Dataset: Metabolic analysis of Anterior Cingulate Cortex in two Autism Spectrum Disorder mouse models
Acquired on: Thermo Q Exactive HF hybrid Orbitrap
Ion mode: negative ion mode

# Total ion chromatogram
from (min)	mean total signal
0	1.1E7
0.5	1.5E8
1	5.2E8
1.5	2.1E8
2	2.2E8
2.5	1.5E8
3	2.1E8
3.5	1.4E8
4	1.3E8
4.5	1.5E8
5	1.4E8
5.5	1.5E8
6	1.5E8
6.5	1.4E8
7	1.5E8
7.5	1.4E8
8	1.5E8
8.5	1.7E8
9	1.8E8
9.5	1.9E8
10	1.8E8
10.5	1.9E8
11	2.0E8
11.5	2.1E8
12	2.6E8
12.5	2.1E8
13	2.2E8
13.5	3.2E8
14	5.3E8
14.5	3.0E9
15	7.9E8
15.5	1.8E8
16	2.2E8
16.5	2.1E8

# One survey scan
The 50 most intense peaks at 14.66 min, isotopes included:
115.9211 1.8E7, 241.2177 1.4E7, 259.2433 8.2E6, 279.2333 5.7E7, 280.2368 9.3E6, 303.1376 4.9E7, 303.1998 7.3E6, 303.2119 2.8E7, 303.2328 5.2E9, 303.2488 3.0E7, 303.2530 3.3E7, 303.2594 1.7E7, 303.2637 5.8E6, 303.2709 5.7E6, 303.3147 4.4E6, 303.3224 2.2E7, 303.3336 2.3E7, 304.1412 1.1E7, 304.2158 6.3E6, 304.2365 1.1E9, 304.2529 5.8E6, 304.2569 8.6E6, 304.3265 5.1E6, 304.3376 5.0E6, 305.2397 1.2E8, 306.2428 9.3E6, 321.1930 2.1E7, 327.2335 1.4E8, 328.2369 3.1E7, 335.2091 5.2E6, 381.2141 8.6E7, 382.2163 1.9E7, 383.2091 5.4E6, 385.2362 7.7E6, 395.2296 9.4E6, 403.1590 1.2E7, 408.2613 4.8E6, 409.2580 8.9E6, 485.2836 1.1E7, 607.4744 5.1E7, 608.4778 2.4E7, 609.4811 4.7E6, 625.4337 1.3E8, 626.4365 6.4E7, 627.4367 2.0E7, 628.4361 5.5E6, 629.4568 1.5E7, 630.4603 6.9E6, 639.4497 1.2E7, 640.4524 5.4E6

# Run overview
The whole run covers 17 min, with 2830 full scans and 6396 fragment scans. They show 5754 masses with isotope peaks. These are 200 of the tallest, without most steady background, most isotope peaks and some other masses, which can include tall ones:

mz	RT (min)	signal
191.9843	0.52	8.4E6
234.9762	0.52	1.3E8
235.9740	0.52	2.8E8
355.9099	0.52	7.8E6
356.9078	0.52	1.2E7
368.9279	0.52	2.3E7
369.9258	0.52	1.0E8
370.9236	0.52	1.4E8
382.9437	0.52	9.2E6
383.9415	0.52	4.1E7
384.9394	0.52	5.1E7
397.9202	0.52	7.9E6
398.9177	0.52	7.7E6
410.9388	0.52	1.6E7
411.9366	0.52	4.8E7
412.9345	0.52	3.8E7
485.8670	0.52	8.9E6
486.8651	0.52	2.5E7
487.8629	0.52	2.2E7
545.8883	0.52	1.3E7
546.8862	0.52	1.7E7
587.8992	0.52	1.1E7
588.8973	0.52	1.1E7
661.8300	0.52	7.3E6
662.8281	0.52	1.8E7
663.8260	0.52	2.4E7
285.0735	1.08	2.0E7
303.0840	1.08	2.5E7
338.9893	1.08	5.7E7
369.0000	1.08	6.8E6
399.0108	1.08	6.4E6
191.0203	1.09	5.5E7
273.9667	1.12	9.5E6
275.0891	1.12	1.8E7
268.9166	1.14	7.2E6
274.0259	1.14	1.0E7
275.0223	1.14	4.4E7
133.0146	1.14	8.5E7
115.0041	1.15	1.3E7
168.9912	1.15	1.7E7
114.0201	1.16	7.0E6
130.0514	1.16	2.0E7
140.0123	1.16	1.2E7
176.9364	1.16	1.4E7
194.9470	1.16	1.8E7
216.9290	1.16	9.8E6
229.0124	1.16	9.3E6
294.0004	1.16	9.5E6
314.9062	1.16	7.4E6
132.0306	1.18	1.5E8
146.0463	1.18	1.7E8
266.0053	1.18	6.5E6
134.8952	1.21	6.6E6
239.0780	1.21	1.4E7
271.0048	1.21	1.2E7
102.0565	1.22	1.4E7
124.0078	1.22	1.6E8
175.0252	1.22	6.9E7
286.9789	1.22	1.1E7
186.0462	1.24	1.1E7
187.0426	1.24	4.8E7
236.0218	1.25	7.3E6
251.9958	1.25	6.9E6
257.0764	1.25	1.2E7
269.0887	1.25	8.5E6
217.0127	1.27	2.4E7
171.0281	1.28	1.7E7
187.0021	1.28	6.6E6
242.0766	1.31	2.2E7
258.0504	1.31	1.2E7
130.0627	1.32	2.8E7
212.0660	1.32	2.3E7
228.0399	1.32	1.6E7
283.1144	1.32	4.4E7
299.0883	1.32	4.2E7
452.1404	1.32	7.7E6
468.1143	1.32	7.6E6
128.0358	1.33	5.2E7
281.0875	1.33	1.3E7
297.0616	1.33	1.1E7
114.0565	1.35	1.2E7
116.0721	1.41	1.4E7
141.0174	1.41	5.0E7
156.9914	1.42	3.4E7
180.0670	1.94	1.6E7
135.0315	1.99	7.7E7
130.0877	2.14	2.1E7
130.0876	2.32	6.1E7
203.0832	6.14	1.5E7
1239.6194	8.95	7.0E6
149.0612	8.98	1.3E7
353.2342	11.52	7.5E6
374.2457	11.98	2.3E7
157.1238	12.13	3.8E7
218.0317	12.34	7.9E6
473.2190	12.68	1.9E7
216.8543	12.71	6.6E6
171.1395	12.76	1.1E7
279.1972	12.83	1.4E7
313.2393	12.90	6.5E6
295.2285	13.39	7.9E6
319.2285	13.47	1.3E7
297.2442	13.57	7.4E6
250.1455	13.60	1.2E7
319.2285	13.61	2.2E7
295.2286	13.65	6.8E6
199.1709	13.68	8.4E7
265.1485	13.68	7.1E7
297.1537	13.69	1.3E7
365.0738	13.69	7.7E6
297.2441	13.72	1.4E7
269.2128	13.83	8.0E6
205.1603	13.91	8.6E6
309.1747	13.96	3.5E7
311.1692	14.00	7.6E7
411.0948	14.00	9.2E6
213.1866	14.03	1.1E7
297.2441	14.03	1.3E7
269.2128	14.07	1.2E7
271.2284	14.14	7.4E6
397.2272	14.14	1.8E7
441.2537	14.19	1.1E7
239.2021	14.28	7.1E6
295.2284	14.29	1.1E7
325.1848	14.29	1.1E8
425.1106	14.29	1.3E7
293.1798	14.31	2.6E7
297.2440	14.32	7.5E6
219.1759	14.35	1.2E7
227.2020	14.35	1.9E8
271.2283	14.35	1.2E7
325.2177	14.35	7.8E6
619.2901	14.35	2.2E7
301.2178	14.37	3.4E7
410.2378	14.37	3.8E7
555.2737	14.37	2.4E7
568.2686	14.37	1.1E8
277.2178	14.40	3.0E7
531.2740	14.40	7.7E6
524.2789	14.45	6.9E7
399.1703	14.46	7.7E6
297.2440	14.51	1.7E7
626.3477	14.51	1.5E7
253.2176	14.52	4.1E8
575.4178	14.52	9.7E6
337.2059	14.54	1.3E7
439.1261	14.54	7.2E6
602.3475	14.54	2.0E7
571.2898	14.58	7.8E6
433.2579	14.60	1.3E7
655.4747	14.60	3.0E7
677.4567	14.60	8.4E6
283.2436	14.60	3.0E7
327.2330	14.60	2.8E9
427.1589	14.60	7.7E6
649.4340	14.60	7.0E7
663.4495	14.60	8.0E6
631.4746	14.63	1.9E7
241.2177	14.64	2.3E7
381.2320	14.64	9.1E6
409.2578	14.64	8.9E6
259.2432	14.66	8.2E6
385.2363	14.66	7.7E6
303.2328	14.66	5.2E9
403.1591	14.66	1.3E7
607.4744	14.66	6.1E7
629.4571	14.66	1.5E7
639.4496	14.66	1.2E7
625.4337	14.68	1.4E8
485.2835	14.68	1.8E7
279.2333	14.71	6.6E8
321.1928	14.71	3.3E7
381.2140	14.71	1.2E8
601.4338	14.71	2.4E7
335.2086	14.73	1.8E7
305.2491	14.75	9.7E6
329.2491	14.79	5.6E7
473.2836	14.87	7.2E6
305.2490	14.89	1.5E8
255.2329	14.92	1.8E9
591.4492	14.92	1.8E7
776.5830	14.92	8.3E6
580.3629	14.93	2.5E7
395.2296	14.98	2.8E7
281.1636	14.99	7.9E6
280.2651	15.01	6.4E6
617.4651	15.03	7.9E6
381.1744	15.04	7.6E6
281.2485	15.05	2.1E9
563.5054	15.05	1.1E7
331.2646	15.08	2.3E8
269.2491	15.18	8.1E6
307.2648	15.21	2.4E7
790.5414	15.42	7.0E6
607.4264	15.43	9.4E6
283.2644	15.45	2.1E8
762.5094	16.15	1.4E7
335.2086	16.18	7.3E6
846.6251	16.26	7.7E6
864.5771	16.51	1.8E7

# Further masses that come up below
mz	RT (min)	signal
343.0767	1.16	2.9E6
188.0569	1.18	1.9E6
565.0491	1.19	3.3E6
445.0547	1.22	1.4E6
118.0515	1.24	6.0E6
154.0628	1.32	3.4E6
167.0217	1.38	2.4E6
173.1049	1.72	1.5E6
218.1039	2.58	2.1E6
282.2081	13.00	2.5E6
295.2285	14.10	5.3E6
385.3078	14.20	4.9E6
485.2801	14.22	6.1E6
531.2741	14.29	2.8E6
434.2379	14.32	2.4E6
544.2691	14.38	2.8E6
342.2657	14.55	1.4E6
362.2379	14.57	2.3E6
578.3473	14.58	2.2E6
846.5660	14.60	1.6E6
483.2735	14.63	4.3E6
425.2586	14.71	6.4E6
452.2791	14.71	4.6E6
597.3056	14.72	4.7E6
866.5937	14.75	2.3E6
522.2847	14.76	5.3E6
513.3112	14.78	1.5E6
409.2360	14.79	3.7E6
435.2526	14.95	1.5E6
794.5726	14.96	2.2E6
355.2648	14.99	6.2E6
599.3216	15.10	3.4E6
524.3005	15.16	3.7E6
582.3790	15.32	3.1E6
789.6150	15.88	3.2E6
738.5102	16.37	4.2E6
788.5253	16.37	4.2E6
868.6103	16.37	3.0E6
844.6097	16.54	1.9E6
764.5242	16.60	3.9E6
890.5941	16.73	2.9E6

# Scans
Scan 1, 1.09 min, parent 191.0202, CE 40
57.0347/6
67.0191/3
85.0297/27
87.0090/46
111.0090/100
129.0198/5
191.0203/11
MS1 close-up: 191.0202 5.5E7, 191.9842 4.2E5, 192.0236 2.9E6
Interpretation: Putatively Citric acid (C6H8O7, [M-H]-): O=C(O)CC(O)(CC(=O)O)C(=O)O No standard was run, so an isomer is possible.

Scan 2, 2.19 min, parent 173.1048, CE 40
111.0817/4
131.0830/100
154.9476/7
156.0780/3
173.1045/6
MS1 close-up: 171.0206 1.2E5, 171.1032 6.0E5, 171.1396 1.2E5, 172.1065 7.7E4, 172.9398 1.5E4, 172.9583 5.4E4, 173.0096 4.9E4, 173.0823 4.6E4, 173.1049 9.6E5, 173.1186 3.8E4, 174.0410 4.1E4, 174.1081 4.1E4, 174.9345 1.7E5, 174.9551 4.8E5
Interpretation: Arginine, NC(N)=NCCCC(N)C(=O)O; C6H14N4O2, [M-H]-. No standard was run. Confidence 0.92. Class: Carboxylic acids and derivatives.
Possible structures for C6H14N4O2 [M-H]- (probability):
  Arginine, NC(N)=NCCCC(N)C(=O)O 0.92
  none of these 0.08

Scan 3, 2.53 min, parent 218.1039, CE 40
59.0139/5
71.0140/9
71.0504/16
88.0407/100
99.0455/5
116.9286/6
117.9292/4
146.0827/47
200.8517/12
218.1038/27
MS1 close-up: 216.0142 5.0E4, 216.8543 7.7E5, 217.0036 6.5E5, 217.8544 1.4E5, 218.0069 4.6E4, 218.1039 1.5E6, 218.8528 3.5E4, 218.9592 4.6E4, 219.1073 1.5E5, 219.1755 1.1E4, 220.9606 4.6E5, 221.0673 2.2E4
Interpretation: Assigned product ions: 146.0827 C6H12NO3-, 88.0407 C3H6NO2-. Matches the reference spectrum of pantothenic acid. Formula C9H17NO5, ion [M-H]-, structure C(C)(C)(CO)C(O)C(=O)NCCC(=O)O. Isomers are not excluded.

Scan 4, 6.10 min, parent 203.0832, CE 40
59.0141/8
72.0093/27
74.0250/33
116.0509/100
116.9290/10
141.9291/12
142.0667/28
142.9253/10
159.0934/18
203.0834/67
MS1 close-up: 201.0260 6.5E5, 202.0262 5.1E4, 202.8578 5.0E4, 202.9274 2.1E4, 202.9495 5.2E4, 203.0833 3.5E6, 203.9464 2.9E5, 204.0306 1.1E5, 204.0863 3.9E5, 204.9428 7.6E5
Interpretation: Putatively Tryptophan (C11H12N2O2, [M-H]-): NC(Cc1c[nH]c2ccccc12)C(=O)O

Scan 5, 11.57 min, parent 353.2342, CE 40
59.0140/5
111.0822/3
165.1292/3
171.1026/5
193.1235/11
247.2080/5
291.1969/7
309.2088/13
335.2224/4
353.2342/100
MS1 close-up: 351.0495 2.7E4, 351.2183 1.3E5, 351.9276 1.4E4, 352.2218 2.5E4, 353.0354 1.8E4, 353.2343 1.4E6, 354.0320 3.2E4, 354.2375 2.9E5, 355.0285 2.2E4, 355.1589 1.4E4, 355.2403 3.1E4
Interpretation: Formula C20H34O5, ion [M-H]-. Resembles dinoprost (CCCCCC(O)C=CC1C(O)CC(O)C1CC=CCCCC(=O)O) but not peak for peak; possibly an isomer.

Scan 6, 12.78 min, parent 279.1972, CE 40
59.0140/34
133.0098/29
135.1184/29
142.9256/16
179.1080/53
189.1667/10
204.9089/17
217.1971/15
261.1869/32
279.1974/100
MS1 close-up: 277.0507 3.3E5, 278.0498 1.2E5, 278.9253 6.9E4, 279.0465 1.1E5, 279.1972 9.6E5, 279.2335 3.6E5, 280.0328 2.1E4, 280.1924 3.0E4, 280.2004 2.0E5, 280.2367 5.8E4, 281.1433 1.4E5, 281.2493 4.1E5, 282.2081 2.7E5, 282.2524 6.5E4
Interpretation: Tentatively the lipid FA 17:3;O (C17H28O3, [M-H]-). Confidence 0.70.

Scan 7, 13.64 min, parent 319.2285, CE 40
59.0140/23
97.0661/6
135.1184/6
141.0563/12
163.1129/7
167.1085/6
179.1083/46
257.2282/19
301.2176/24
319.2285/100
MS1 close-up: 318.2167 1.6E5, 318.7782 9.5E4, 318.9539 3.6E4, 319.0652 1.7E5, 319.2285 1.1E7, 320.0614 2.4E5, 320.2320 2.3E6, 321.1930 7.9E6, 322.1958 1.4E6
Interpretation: C20H32O3, [M-H]-: FA 20:4;O or an isomer (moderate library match). The places of the oxygens and of any double bond are not determined.

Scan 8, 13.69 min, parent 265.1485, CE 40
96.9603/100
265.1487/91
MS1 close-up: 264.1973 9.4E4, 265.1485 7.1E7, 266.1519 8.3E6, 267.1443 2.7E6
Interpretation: [M-H]- of C12H26O4S; probably Dodecyl sulfate, CCCCCCCCCCCCOS(=O)(=O)O or a near isomer. Confidence 0.79.

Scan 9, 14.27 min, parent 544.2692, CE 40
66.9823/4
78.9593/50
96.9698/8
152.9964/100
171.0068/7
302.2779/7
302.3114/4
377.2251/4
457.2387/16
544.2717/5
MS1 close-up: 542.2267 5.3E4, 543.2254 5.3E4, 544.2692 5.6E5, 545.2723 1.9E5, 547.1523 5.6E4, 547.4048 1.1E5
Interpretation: Assigned product ions: 152.9964 C3H6O5P-, 78.9593 O3P-. [M-H]- of LPS 20:4, C26H44NO9P. Confidence 0.95.

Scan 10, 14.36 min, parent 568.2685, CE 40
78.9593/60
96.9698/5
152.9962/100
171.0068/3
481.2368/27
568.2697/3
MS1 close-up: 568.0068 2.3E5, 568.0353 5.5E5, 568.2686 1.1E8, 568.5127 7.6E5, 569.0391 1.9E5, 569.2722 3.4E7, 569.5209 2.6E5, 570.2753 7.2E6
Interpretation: Probably LPS 22:6, C28H44NO9P, as [M-H]-. Confidence 0.87.

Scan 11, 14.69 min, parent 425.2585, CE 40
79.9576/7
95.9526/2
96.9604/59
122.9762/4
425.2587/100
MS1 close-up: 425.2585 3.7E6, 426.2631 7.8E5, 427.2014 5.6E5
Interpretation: [M-H]- of C20H42O7S; a weak lead is 2-[2-(2-tetradecoxyethoxy)ethoxy]ethyl hydrogen sulfate, CCCCCCCCCCCCCCOCCOCCOCCOS(=O)(=O)O or something close to it. Confidence 0.51. Class: Organic sulfuric acids and derivatives.

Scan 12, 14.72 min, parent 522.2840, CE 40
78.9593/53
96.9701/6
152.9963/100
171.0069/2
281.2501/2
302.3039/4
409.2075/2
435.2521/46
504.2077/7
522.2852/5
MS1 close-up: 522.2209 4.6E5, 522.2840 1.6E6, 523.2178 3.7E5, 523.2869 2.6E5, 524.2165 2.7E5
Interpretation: Fragment formulas: 435.2521 C21H40O7P-, 152.9963 C3H6O5P-, 96.9701 H2O4P-, 78.9593 O3P-. Probably LPS 18:1, C24H46NO9P, as [M-H]-. Confidence 0.90.

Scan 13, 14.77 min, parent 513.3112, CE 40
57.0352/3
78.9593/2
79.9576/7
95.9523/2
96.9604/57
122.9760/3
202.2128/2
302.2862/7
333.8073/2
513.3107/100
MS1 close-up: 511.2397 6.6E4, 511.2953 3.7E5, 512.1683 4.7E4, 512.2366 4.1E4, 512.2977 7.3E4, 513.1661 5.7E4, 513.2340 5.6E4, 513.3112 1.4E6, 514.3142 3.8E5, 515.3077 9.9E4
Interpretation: [M-H]- of C24H50O9S; a weak lead is CCCCCCCCCCCCCCOCCOCCOCCOCCOCCOS(=O)(=O)O or something close to it. Confidence 0.51. Class: Organic sulfuric acids and derivatives.
Possible structures for C24H50O9S [M-H]- (probability):
  CCCCCCCCCCCCCCOCCOCCOCCOCCOCCOS(=O)(=O)O 0.26
  CCCCCCCCCCCCOCC(C)OCC(C)OCCOCCOCCOS(=O)(=O)O (in silico) 0.04
  none of these 0.70

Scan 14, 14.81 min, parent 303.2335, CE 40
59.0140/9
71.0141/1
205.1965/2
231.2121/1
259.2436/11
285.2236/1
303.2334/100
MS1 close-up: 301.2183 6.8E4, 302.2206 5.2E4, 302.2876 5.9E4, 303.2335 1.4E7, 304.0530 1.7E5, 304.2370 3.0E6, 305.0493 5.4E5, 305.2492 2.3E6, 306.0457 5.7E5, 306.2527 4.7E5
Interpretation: FA 20:4, C20H32O2, [M-H]- (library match). The chain is known only by its carbons and double bonds.

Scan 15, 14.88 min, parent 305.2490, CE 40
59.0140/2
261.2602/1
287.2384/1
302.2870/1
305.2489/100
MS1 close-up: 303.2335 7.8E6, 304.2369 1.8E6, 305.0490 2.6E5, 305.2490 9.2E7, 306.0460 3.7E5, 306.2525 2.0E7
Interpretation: Assigned product ions: 287.2384 C20H31O-, 261.2602 C19H33-, 59.0140 C2H3O2-. Tentatively the lipid FA 20:3 (C20H34O2, [M-H]-). Confidence 0.62.

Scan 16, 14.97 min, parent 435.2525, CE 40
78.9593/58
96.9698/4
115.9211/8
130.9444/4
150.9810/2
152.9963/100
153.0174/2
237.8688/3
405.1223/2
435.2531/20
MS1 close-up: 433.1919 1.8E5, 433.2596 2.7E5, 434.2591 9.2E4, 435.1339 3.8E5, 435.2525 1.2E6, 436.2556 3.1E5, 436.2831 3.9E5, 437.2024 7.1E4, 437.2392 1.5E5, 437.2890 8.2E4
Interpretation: Peaks explained: 152.9963 C3H6O5P-, 96.9698 H2O4P-, 78.9593 O3P-. Lipid LPA 18:1 (C21H41O7P, [M-H]-), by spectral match.

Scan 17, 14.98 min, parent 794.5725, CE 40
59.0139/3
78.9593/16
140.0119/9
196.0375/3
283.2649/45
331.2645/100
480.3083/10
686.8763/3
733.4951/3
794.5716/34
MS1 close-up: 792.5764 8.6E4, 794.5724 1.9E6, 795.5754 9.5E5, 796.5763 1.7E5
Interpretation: Fragments: 331.2645 C22H35O2-, 283.2649 C18H35O2-. Fragments are those of a phosphatidylethanolamine. Mass fits PE 18:0_22:4, C45H82NO8P, as [M-H]-. Double-bond positions are not determined.

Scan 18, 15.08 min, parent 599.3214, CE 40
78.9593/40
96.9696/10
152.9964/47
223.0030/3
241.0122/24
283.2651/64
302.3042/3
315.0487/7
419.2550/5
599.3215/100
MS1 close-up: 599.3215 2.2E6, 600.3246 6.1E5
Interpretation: Assigned ions: 283.2651 C18H35O2-, 241.0122 C6H10O8P-, 152.9964 C3H6O5P-, 78.9593 O3P-. LPI 18:0, C27H53O12P, [M-H]-; lysophosphatidylinositol by its class-specific fragments. Branching and the place of the chain on the backbone are not determined.

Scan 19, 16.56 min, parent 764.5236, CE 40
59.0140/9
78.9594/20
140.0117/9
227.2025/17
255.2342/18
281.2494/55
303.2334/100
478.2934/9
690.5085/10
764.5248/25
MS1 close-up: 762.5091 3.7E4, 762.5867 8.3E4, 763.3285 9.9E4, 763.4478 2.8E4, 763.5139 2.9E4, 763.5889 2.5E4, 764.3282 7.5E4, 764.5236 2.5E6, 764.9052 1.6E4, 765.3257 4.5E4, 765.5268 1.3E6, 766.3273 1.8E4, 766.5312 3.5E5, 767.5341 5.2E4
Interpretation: [M-H]- of PE 18:1_20:4, C43H76NO8P (rule-based lipid annotation). Double-bond positions are not determined.

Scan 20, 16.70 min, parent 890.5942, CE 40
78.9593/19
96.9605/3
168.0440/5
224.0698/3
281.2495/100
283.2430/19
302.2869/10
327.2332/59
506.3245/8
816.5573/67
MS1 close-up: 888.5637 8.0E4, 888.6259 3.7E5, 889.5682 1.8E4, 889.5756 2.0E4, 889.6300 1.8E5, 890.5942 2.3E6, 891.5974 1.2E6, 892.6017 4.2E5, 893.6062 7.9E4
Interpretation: Assigned ions: 816.5573 C47H79NO8P-, 327.2332 C22H31O2-, 281.2495 C18H33O2-, 78.9593 O3P-. Lipid: PC 18:1_22:6 (C48H82NO8P, [M+CH3COO]-). Chain lengths come from the fragments; sn-positions and double-bond positions are open.

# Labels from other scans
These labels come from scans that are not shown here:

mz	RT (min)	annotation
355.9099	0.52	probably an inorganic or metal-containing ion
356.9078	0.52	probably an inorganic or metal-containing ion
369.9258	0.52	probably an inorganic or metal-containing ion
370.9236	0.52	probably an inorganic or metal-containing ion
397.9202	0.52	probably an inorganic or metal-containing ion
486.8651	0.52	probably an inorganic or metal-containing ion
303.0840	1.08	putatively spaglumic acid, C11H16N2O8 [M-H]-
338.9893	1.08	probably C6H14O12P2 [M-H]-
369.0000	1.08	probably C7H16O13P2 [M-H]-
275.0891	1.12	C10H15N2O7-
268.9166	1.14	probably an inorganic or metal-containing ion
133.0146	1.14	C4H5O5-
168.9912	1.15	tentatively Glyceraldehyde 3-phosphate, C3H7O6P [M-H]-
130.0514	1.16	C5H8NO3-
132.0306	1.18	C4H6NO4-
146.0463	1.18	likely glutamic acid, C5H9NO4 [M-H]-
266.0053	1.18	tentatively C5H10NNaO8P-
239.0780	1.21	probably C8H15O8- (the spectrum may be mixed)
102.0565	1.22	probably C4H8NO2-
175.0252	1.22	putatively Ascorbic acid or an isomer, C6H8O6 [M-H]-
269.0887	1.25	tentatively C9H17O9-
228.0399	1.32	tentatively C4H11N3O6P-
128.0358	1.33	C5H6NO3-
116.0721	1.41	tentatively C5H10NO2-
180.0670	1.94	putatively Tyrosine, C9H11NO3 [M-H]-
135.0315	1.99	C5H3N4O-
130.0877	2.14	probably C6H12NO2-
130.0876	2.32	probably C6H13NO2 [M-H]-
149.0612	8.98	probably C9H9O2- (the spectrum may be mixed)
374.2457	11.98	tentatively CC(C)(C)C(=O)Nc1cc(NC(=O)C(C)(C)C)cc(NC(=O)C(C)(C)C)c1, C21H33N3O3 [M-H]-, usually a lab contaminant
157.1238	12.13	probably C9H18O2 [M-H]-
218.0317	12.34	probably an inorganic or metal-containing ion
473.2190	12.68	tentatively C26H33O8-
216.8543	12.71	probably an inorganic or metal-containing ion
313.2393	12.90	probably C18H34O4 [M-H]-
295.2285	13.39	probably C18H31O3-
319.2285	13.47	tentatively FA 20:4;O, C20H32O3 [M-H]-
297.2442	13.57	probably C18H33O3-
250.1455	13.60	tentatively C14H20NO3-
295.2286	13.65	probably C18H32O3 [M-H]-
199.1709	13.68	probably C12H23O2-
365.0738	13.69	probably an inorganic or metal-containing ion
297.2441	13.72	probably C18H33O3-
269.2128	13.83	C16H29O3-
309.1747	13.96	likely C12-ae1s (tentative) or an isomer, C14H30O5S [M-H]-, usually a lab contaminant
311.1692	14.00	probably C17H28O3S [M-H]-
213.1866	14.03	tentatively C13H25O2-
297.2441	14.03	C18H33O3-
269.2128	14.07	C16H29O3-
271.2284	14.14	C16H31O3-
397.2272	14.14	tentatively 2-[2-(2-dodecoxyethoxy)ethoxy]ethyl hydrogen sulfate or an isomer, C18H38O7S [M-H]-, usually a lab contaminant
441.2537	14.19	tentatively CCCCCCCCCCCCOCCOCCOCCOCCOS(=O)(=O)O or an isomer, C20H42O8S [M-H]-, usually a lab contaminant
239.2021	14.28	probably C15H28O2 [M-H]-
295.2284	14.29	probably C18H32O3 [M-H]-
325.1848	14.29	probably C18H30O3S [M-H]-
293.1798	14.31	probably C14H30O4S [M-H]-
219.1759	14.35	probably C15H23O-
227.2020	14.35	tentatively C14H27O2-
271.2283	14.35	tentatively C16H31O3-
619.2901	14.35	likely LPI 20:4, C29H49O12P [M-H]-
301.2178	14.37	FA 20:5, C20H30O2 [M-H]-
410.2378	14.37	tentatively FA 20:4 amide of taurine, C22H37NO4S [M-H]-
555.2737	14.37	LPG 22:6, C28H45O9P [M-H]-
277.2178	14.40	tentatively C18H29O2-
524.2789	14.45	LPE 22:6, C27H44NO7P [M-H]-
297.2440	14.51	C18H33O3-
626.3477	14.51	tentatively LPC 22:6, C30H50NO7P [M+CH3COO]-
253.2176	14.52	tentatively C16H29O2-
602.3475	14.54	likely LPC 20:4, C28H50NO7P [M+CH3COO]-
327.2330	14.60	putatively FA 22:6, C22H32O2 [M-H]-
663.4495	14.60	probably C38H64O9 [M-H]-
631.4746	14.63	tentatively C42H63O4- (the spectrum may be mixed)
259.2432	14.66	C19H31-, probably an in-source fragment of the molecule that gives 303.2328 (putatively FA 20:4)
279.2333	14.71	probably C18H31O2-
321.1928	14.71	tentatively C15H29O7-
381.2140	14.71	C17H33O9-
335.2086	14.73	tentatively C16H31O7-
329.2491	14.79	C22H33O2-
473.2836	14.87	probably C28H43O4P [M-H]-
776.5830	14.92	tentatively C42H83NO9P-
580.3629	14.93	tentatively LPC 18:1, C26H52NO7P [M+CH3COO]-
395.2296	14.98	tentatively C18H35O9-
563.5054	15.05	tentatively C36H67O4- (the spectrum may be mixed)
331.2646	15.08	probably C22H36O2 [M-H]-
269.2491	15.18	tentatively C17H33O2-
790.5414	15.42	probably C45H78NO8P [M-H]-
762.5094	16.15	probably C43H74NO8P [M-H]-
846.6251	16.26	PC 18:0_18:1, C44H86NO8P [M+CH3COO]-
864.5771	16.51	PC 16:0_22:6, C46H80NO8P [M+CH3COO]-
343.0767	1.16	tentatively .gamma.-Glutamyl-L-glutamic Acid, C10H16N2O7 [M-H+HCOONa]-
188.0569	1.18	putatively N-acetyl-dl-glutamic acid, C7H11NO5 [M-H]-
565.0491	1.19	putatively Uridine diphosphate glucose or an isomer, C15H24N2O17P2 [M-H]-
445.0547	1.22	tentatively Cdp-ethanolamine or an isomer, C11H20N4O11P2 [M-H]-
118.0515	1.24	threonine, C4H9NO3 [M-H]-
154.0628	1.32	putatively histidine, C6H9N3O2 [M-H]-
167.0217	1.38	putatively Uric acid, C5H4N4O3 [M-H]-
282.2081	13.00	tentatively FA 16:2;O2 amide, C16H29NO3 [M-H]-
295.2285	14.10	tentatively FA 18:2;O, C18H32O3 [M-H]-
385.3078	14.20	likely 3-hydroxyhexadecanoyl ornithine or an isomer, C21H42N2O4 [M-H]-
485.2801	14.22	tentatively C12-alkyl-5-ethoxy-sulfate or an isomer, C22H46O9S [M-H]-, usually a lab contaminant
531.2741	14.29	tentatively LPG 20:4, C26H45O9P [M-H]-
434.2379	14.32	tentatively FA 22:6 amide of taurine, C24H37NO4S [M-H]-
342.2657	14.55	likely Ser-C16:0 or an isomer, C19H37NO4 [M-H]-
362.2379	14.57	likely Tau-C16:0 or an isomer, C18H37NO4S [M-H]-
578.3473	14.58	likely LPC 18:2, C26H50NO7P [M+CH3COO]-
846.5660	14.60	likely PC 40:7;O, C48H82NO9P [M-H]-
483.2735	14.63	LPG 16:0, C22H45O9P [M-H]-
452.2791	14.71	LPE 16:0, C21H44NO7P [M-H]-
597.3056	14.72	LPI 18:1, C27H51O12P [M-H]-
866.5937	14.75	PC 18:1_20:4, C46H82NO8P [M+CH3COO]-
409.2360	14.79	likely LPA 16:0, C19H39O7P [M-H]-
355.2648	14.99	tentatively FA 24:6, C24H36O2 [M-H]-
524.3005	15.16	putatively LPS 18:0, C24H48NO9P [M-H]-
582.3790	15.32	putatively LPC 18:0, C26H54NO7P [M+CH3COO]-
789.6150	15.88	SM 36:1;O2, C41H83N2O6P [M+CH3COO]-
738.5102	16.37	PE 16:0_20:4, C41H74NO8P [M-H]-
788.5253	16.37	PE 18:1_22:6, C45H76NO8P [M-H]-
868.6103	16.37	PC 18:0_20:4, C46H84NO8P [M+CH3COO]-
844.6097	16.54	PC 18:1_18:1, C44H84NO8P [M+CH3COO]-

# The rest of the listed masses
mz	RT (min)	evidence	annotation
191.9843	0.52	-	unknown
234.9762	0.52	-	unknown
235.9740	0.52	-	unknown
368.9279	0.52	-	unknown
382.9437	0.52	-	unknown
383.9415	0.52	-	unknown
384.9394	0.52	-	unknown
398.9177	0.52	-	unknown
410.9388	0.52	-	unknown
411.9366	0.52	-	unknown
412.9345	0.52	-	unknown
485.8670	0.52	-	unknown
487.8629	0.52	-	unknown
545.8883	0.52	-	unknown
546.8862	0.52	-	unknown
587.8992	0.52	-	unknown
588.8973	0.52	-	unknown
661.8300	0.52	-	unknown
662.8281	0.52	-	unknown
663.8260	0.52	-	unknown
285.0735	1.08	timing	probably [M-H-H2O]- of the molecule that gives 303.0840 (putatively spaglumic acid)
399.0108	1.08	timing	probably [M+CH3COO]- of the molecule that gives 338.9893 (C6H14O12P2)
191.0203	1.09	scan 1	putatively Citric acid, C6H8O7 [M-H]-
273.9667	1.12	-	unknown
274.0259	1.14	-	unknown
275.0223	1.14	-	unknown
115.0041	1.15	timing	probably [M-H-H2O]- of the molecule that gives 133.0146 (C4H6O5)
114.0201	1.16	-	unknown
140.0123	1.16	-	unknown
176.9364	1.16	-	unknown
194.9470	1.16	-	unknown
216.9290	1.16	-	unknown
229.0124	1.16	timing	probably [M+CH3COO]- of the molecule that gives 168.9912 (tentatively Glyceraldehyde 3-phosphate)
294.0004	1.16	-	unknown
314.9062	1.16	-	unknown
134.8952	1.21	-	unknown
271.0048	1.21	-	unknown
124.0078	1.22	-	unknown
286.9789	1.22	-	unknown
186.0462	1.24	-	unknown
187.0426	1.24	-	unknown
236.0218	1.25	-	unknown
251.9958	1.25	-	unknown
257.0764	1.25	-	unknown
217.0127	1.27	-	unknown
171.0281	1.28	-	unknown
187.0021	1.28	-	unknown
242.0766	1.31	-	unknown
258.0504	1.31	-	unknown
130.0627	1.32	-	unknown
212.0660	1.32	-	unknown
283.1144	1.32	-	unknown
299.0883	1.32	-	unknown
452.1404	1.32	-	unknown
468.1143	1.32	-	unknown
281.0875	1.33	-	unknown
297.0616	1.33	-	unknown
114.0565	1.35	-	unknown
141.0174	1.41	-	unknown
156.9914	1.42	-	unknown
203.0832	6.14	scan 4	putatively Tryptophan, C11H12N2O2 [M-H]-
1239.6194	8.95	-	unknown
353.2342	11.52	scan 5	tentatively dinoprost or an isomer, C20H34O5 [M-H]-
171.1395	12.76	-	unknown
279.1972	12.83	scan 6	tentatively FA 17:3;O, C17H28O3 [M-H]-
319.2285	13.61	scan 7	tentatively FA 20:4;O or an isomer, C20H32O3 [M-H]-
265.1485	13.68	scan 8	likely Dodecyl sulfate or an isomer, C12H26O4S [M-H]-, usually a lab contaminant
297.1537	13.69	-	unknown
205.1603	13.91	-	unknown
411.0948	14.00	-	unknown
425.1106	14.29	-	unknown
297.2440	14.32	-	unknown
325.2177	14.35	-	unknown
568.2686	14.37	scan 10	likely LPS 22:6, C28H44NO9P [M-H]-
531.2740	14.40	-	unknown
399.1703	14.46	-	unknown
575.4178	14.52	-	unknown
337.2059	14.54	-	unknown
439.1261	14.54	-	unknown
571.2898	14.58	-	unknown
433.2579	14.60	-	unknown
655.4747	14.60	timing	probably [2M-H]- of the molecule that gives 327.2330 (putatively FA 22:6)
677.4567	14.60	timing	probably [2M+Na-2H]- of the molecule that gives 327.2330 (putatively FA 22:6)
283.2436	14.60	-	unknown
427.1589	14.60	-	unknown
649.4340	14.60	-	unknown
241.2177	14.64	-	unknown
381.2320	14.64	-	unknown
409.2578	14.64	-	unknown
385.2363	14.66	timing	probably [M-H+CH3COONa]- of the molecule that gives 303.2328 (putatively FA 20:4)
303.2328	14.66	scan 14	putatively FA 20:4, C20H32O2 [M-H]-
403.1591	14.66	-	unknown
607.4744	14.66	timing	probably [2M-H]- of the molecule that gives 303.2328 (putatively FA 20:4)
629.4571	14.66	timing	probably [2M+Na-2H]- of the molecule that gives 303.2328 (putatively FA 20:4)
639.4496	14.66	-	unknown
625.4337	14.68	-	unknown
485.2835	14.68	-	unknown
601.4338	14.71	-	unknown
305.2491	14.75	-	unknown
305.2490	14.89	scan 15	tentatively FA 20:3, C20H34O2 [M-H]-
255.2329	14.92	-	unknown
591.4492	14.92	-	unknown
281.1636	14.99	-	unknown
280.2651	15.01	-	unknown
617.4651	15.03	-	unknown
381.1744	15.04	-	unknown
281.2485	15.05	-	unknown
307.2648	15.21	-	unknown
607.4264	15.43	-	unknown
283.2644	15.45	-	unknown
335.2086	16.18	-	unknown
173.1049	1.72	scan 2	Arginine, C6H14N4O2 [M-H]-
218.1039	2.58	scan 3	putatively pantothenic acid, C9H17NO5 [M-H]-
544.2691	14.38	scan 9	LPS 20:4, C26H44NO9P [M-H]-
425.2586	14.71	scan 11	tentatively 2-[2-(2-tetradecoxyethoxy)ethoxy]ethyl hydrogen sulfate or an isomer, C20H42O7S [M-H]-, usually a lab contaminant
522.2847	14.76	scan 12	likely LPS 18:1, C24H46NO9P [M-H]-
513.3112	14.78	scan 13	tentatively CCCCCCCCCCCCCCOCCOCCOCCOCCOCCOS(=O)(=O)O or an isomer, C24H50O9S [M-H]-, usually a lab contaminant
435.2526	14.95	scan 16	putatively LPA 18:1, C21H41O7P [M-H]-
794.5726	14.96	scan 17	PE 18:0_22:4, C45H82NO8P [M-H]-
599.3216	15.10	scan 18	LPI 18:0, C27H53O12P [M-H]-
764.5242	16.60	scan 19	PE 18:1_20:4, C43H76NO8P [M-H]-
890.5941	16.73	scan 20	PC 18:1_22:6, C48H82NO8P [M+CH3COO]-

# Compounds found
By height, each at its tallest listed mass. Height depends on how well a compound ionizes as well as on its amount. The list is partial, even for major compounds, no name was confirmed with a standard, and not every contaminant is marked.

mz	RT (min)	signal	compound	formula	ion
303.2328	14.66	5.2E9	putatively FA 20:4	C20H32O2	[M-H]-
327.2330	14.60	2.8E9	putatively FA 22:6	C22H32O2	[M-H]-
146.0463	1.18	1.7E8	likely glutamic acid	C5H9NO4	[M-H]-
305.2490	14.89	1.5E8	tentatively FA 20:3	C20H34O2	[M-H]-
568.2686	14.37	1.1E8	likely LPS 22:6	C28H44NO9P	[M-H]-
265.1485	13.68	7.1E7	likely Dodecyl sulfate or an isomer, usually a lab contaminant	C12H26O4S	[M-H]-
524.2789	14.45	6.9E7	LPE 22:6	C27H44NO7P	[M-H]-
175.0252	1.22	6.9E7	putatively Ascorbic acid or an isomer	C6H8O6	[M-H]-
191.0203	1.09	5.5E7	putatively Citric acid	C6H8O7	[M-H]-
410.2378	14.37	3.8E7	tentatively FA 20:4 amide of taurine	C22H37NO4S	[M-H]-
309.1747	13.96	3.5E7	likely C12-ae1s (tentative) or an isomer, usually a lab contaminant	C14H30O5S	[M-H]-
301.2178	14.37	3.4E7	FA 20:5	C20H30O2	[M-H]-
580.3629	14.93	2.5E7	tentatively LPC 18:1	C26H52NO7P	[M+CH3COO]-
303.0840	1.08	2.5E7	putatively spaglumic acid	C11H16N2O8	[M-H]-
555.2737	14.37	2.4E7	LPG 22:6	C28H45O9P	[M-H]-
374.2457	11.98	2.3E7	tentatively CC(C)(C)C(=O)Nc1cc(NC(=O)C(C)(C)C)cc(NC(=O)C(C)(C)C)c1, usually a lab contaminant	C21H33N3O3	[M-H]-
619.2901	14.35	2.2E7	likely LPI 20:4	C29H49O12P	[M-H]-
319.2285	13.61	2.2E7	tentatively FA 20:4;O or an isomer	C20H32O3	[M-H]-
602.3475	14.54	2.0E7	likely LPC 20:4	C28H50NO7P	[M+CH3COO]-
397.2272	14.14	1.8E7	tentatively 2-[2-(2-dodecoxyethoxy)ethoxy]ethyl hydrogen sulfate or an isomer, usually a lab contaminant	C18H38O7S	[M-H]-
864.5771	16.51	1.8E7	PC 16:0_22:6	C46H80NO8P	[M+CH3COO]-
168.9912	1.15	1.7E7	tentatively Glyceraldehyde 3-phosphate	C3H7O6P	[M-H]-
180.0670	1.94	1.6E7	putatively Tyrosine	C9H11NO3	[M-H]-
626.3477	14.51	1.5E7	tentatively LPC 22:6	C30H50NO7P	[M+CH3COO]-
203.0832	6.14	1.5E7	putatively Tryptophan	C11H12N2O2	[M-H]-
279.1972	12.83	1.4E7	tentatively FA 17:3;O	C17H28O3	[M-H]-
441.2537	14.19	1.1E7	tentatively CCCCCCCCCCCCOCCOCCOCCOCCOS(=O)(=O)O or an isomer, usually a lab contaminant	C20H42O8S	[M-H]-
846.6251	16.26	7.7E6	PC 18:0_18:1	C44H86NO8P	[M+CH3COO]-
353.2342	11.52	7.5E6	tentatively dinoprost or an isomer	C20H34O5	[M-H]-
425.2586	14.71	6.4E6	tentatively 2-[2-(2-tetradecoxyethoxy)ethoxy]ethyl hydrogen sulfate or an isomer, usually a lab contaminant	C20H42O7S	[M-H]-
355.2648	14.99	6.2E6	tentatively FA 24:6	C24H36O2	[M-H]-
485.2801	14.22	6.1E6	tentatively C12-alkyl-5-ethoxy-sulfate or an isomer, usually a lab contaminant	C22H46O9S	[M-H]-
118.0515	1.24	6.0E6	threonine	C4H9NO3	[M-H]-
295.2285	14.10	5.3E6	tentatively FA 18:2;O	C18H32O3	[M-H]-
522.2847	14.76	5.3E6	likely LPS 18:1	C24H46NO9P	[M-H]-
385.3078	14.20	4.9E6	likely 3-hydroxyhexadecanoyl ornithine or an isomer	C21H42N2O4	[M-H]-
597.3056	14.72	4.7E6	LPI 18:1	C27H51O12P	[M-H]-
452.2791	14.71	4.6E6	LPE 16:0	C21H44NO7P	[M-H]-
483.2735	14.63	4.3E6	LPG 16:0	C22H45O9P	[M-H]-
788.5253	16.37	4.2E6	PE 18:1_22:6	C45H76NO8P	[M-H]-
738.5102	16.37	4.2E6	PE 16:0_20:4	C41H74NO8P	[M-H]-
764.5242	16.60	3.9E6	PE 18:1_20:4	C43H76NO8P	[M-H]-
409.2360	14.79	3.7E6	likely LPA 16:0	C19H39O7P	[M-H]-
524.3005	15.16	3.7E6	putatively LPS 18:0	C24H48NO9P	[M-H]-
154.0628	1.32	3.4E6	putatively histidine	C6H9N3O2	[M-H]-
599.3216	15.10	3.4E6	LPI 18:0	C27H53O12P	[M-H]-
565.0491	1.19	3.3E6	putatively Uridine diphosphate glucose or an isomer	C15H24N2O17P2	[M-H]-
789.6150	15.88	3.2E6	SM 36:1;O2	C41H83N2O6P	[M+CH3COO]-
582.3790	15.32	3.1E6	putatively LPC 18:0	C26H54NO7P	[M+CH3COO]-
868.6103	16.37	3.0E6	PC 18:0_20:4	C46H84NO8P	[M+CH3COO]-
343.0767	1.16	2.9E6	tentatively .gamma.-Glutamyl-L-glutamic Acid	C10H16N2O7	[M-H+HCOONa]-
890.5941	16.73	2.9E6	PC 18:1_22:6	C48H82NO8P	[M+CH3COO]-
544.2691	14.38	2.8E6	LPS 20:4	C26H44NO9P	[M-H]-
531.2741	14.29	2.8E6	tentatively LPG 20:4	C26H45O9P	[M-H]-
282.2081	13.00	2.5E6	tentatively FA 16:2;O2 amide	C16H29NO3	[M-H]-
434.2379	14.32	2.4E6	tentatively FA 22:6 amide of taurine	C24H37NO4S	[M-H]-
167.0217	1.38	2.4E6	putatively Uric acid	C5H4N4O3	[M-H]-
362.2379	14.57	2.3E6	likely Tau-C16:0 or an isomer	C18H37NO4S	[M-H]-
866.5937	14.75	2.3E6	PC 18:1_20:4	C46H82NO8P	[M+CH3COO]-
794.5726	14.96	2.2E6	PE 18:0_22:4	C45H82NO8P	[M-H]-
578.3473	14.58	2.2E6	likely LPC 18:2	C26H50NO7P	[M+CH3COO]-
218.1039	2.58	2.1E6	putatively pantothenic acid	C9H17NO5	[M-H]-
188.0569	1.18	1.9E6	putatively N-acetyl-dl-glutamic acid	C7H11NO5	[M-H]-
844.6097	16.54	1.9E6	PC 18:1_18:1	C44H84NO8P	[M+CH3COO]-
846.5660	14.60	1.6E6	likely PC 40:7;O	C48H82NO9P	[M-H]-
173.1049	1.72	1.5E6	Arginine	C6H14N4O2	[M-H]-
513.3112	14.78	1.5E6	tentatively CCCCCCCCCCCCCCOCCOCCOCCOCCOCCOS(=O)(=O)O or an isomer, usually a lab contaminant	C24H50O9S	[M-H]-
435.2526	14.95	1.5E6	putatively LPA 18:1	C21H41O7P	[M-H]-
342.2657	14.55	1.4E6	likely Ser-C16:0 or an isomer	C19H37NO4	[M-H]-
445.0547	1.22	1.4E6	tentatively Cdp-ethanolamine or an isomer	C11H20N4O11P2	[M-H]-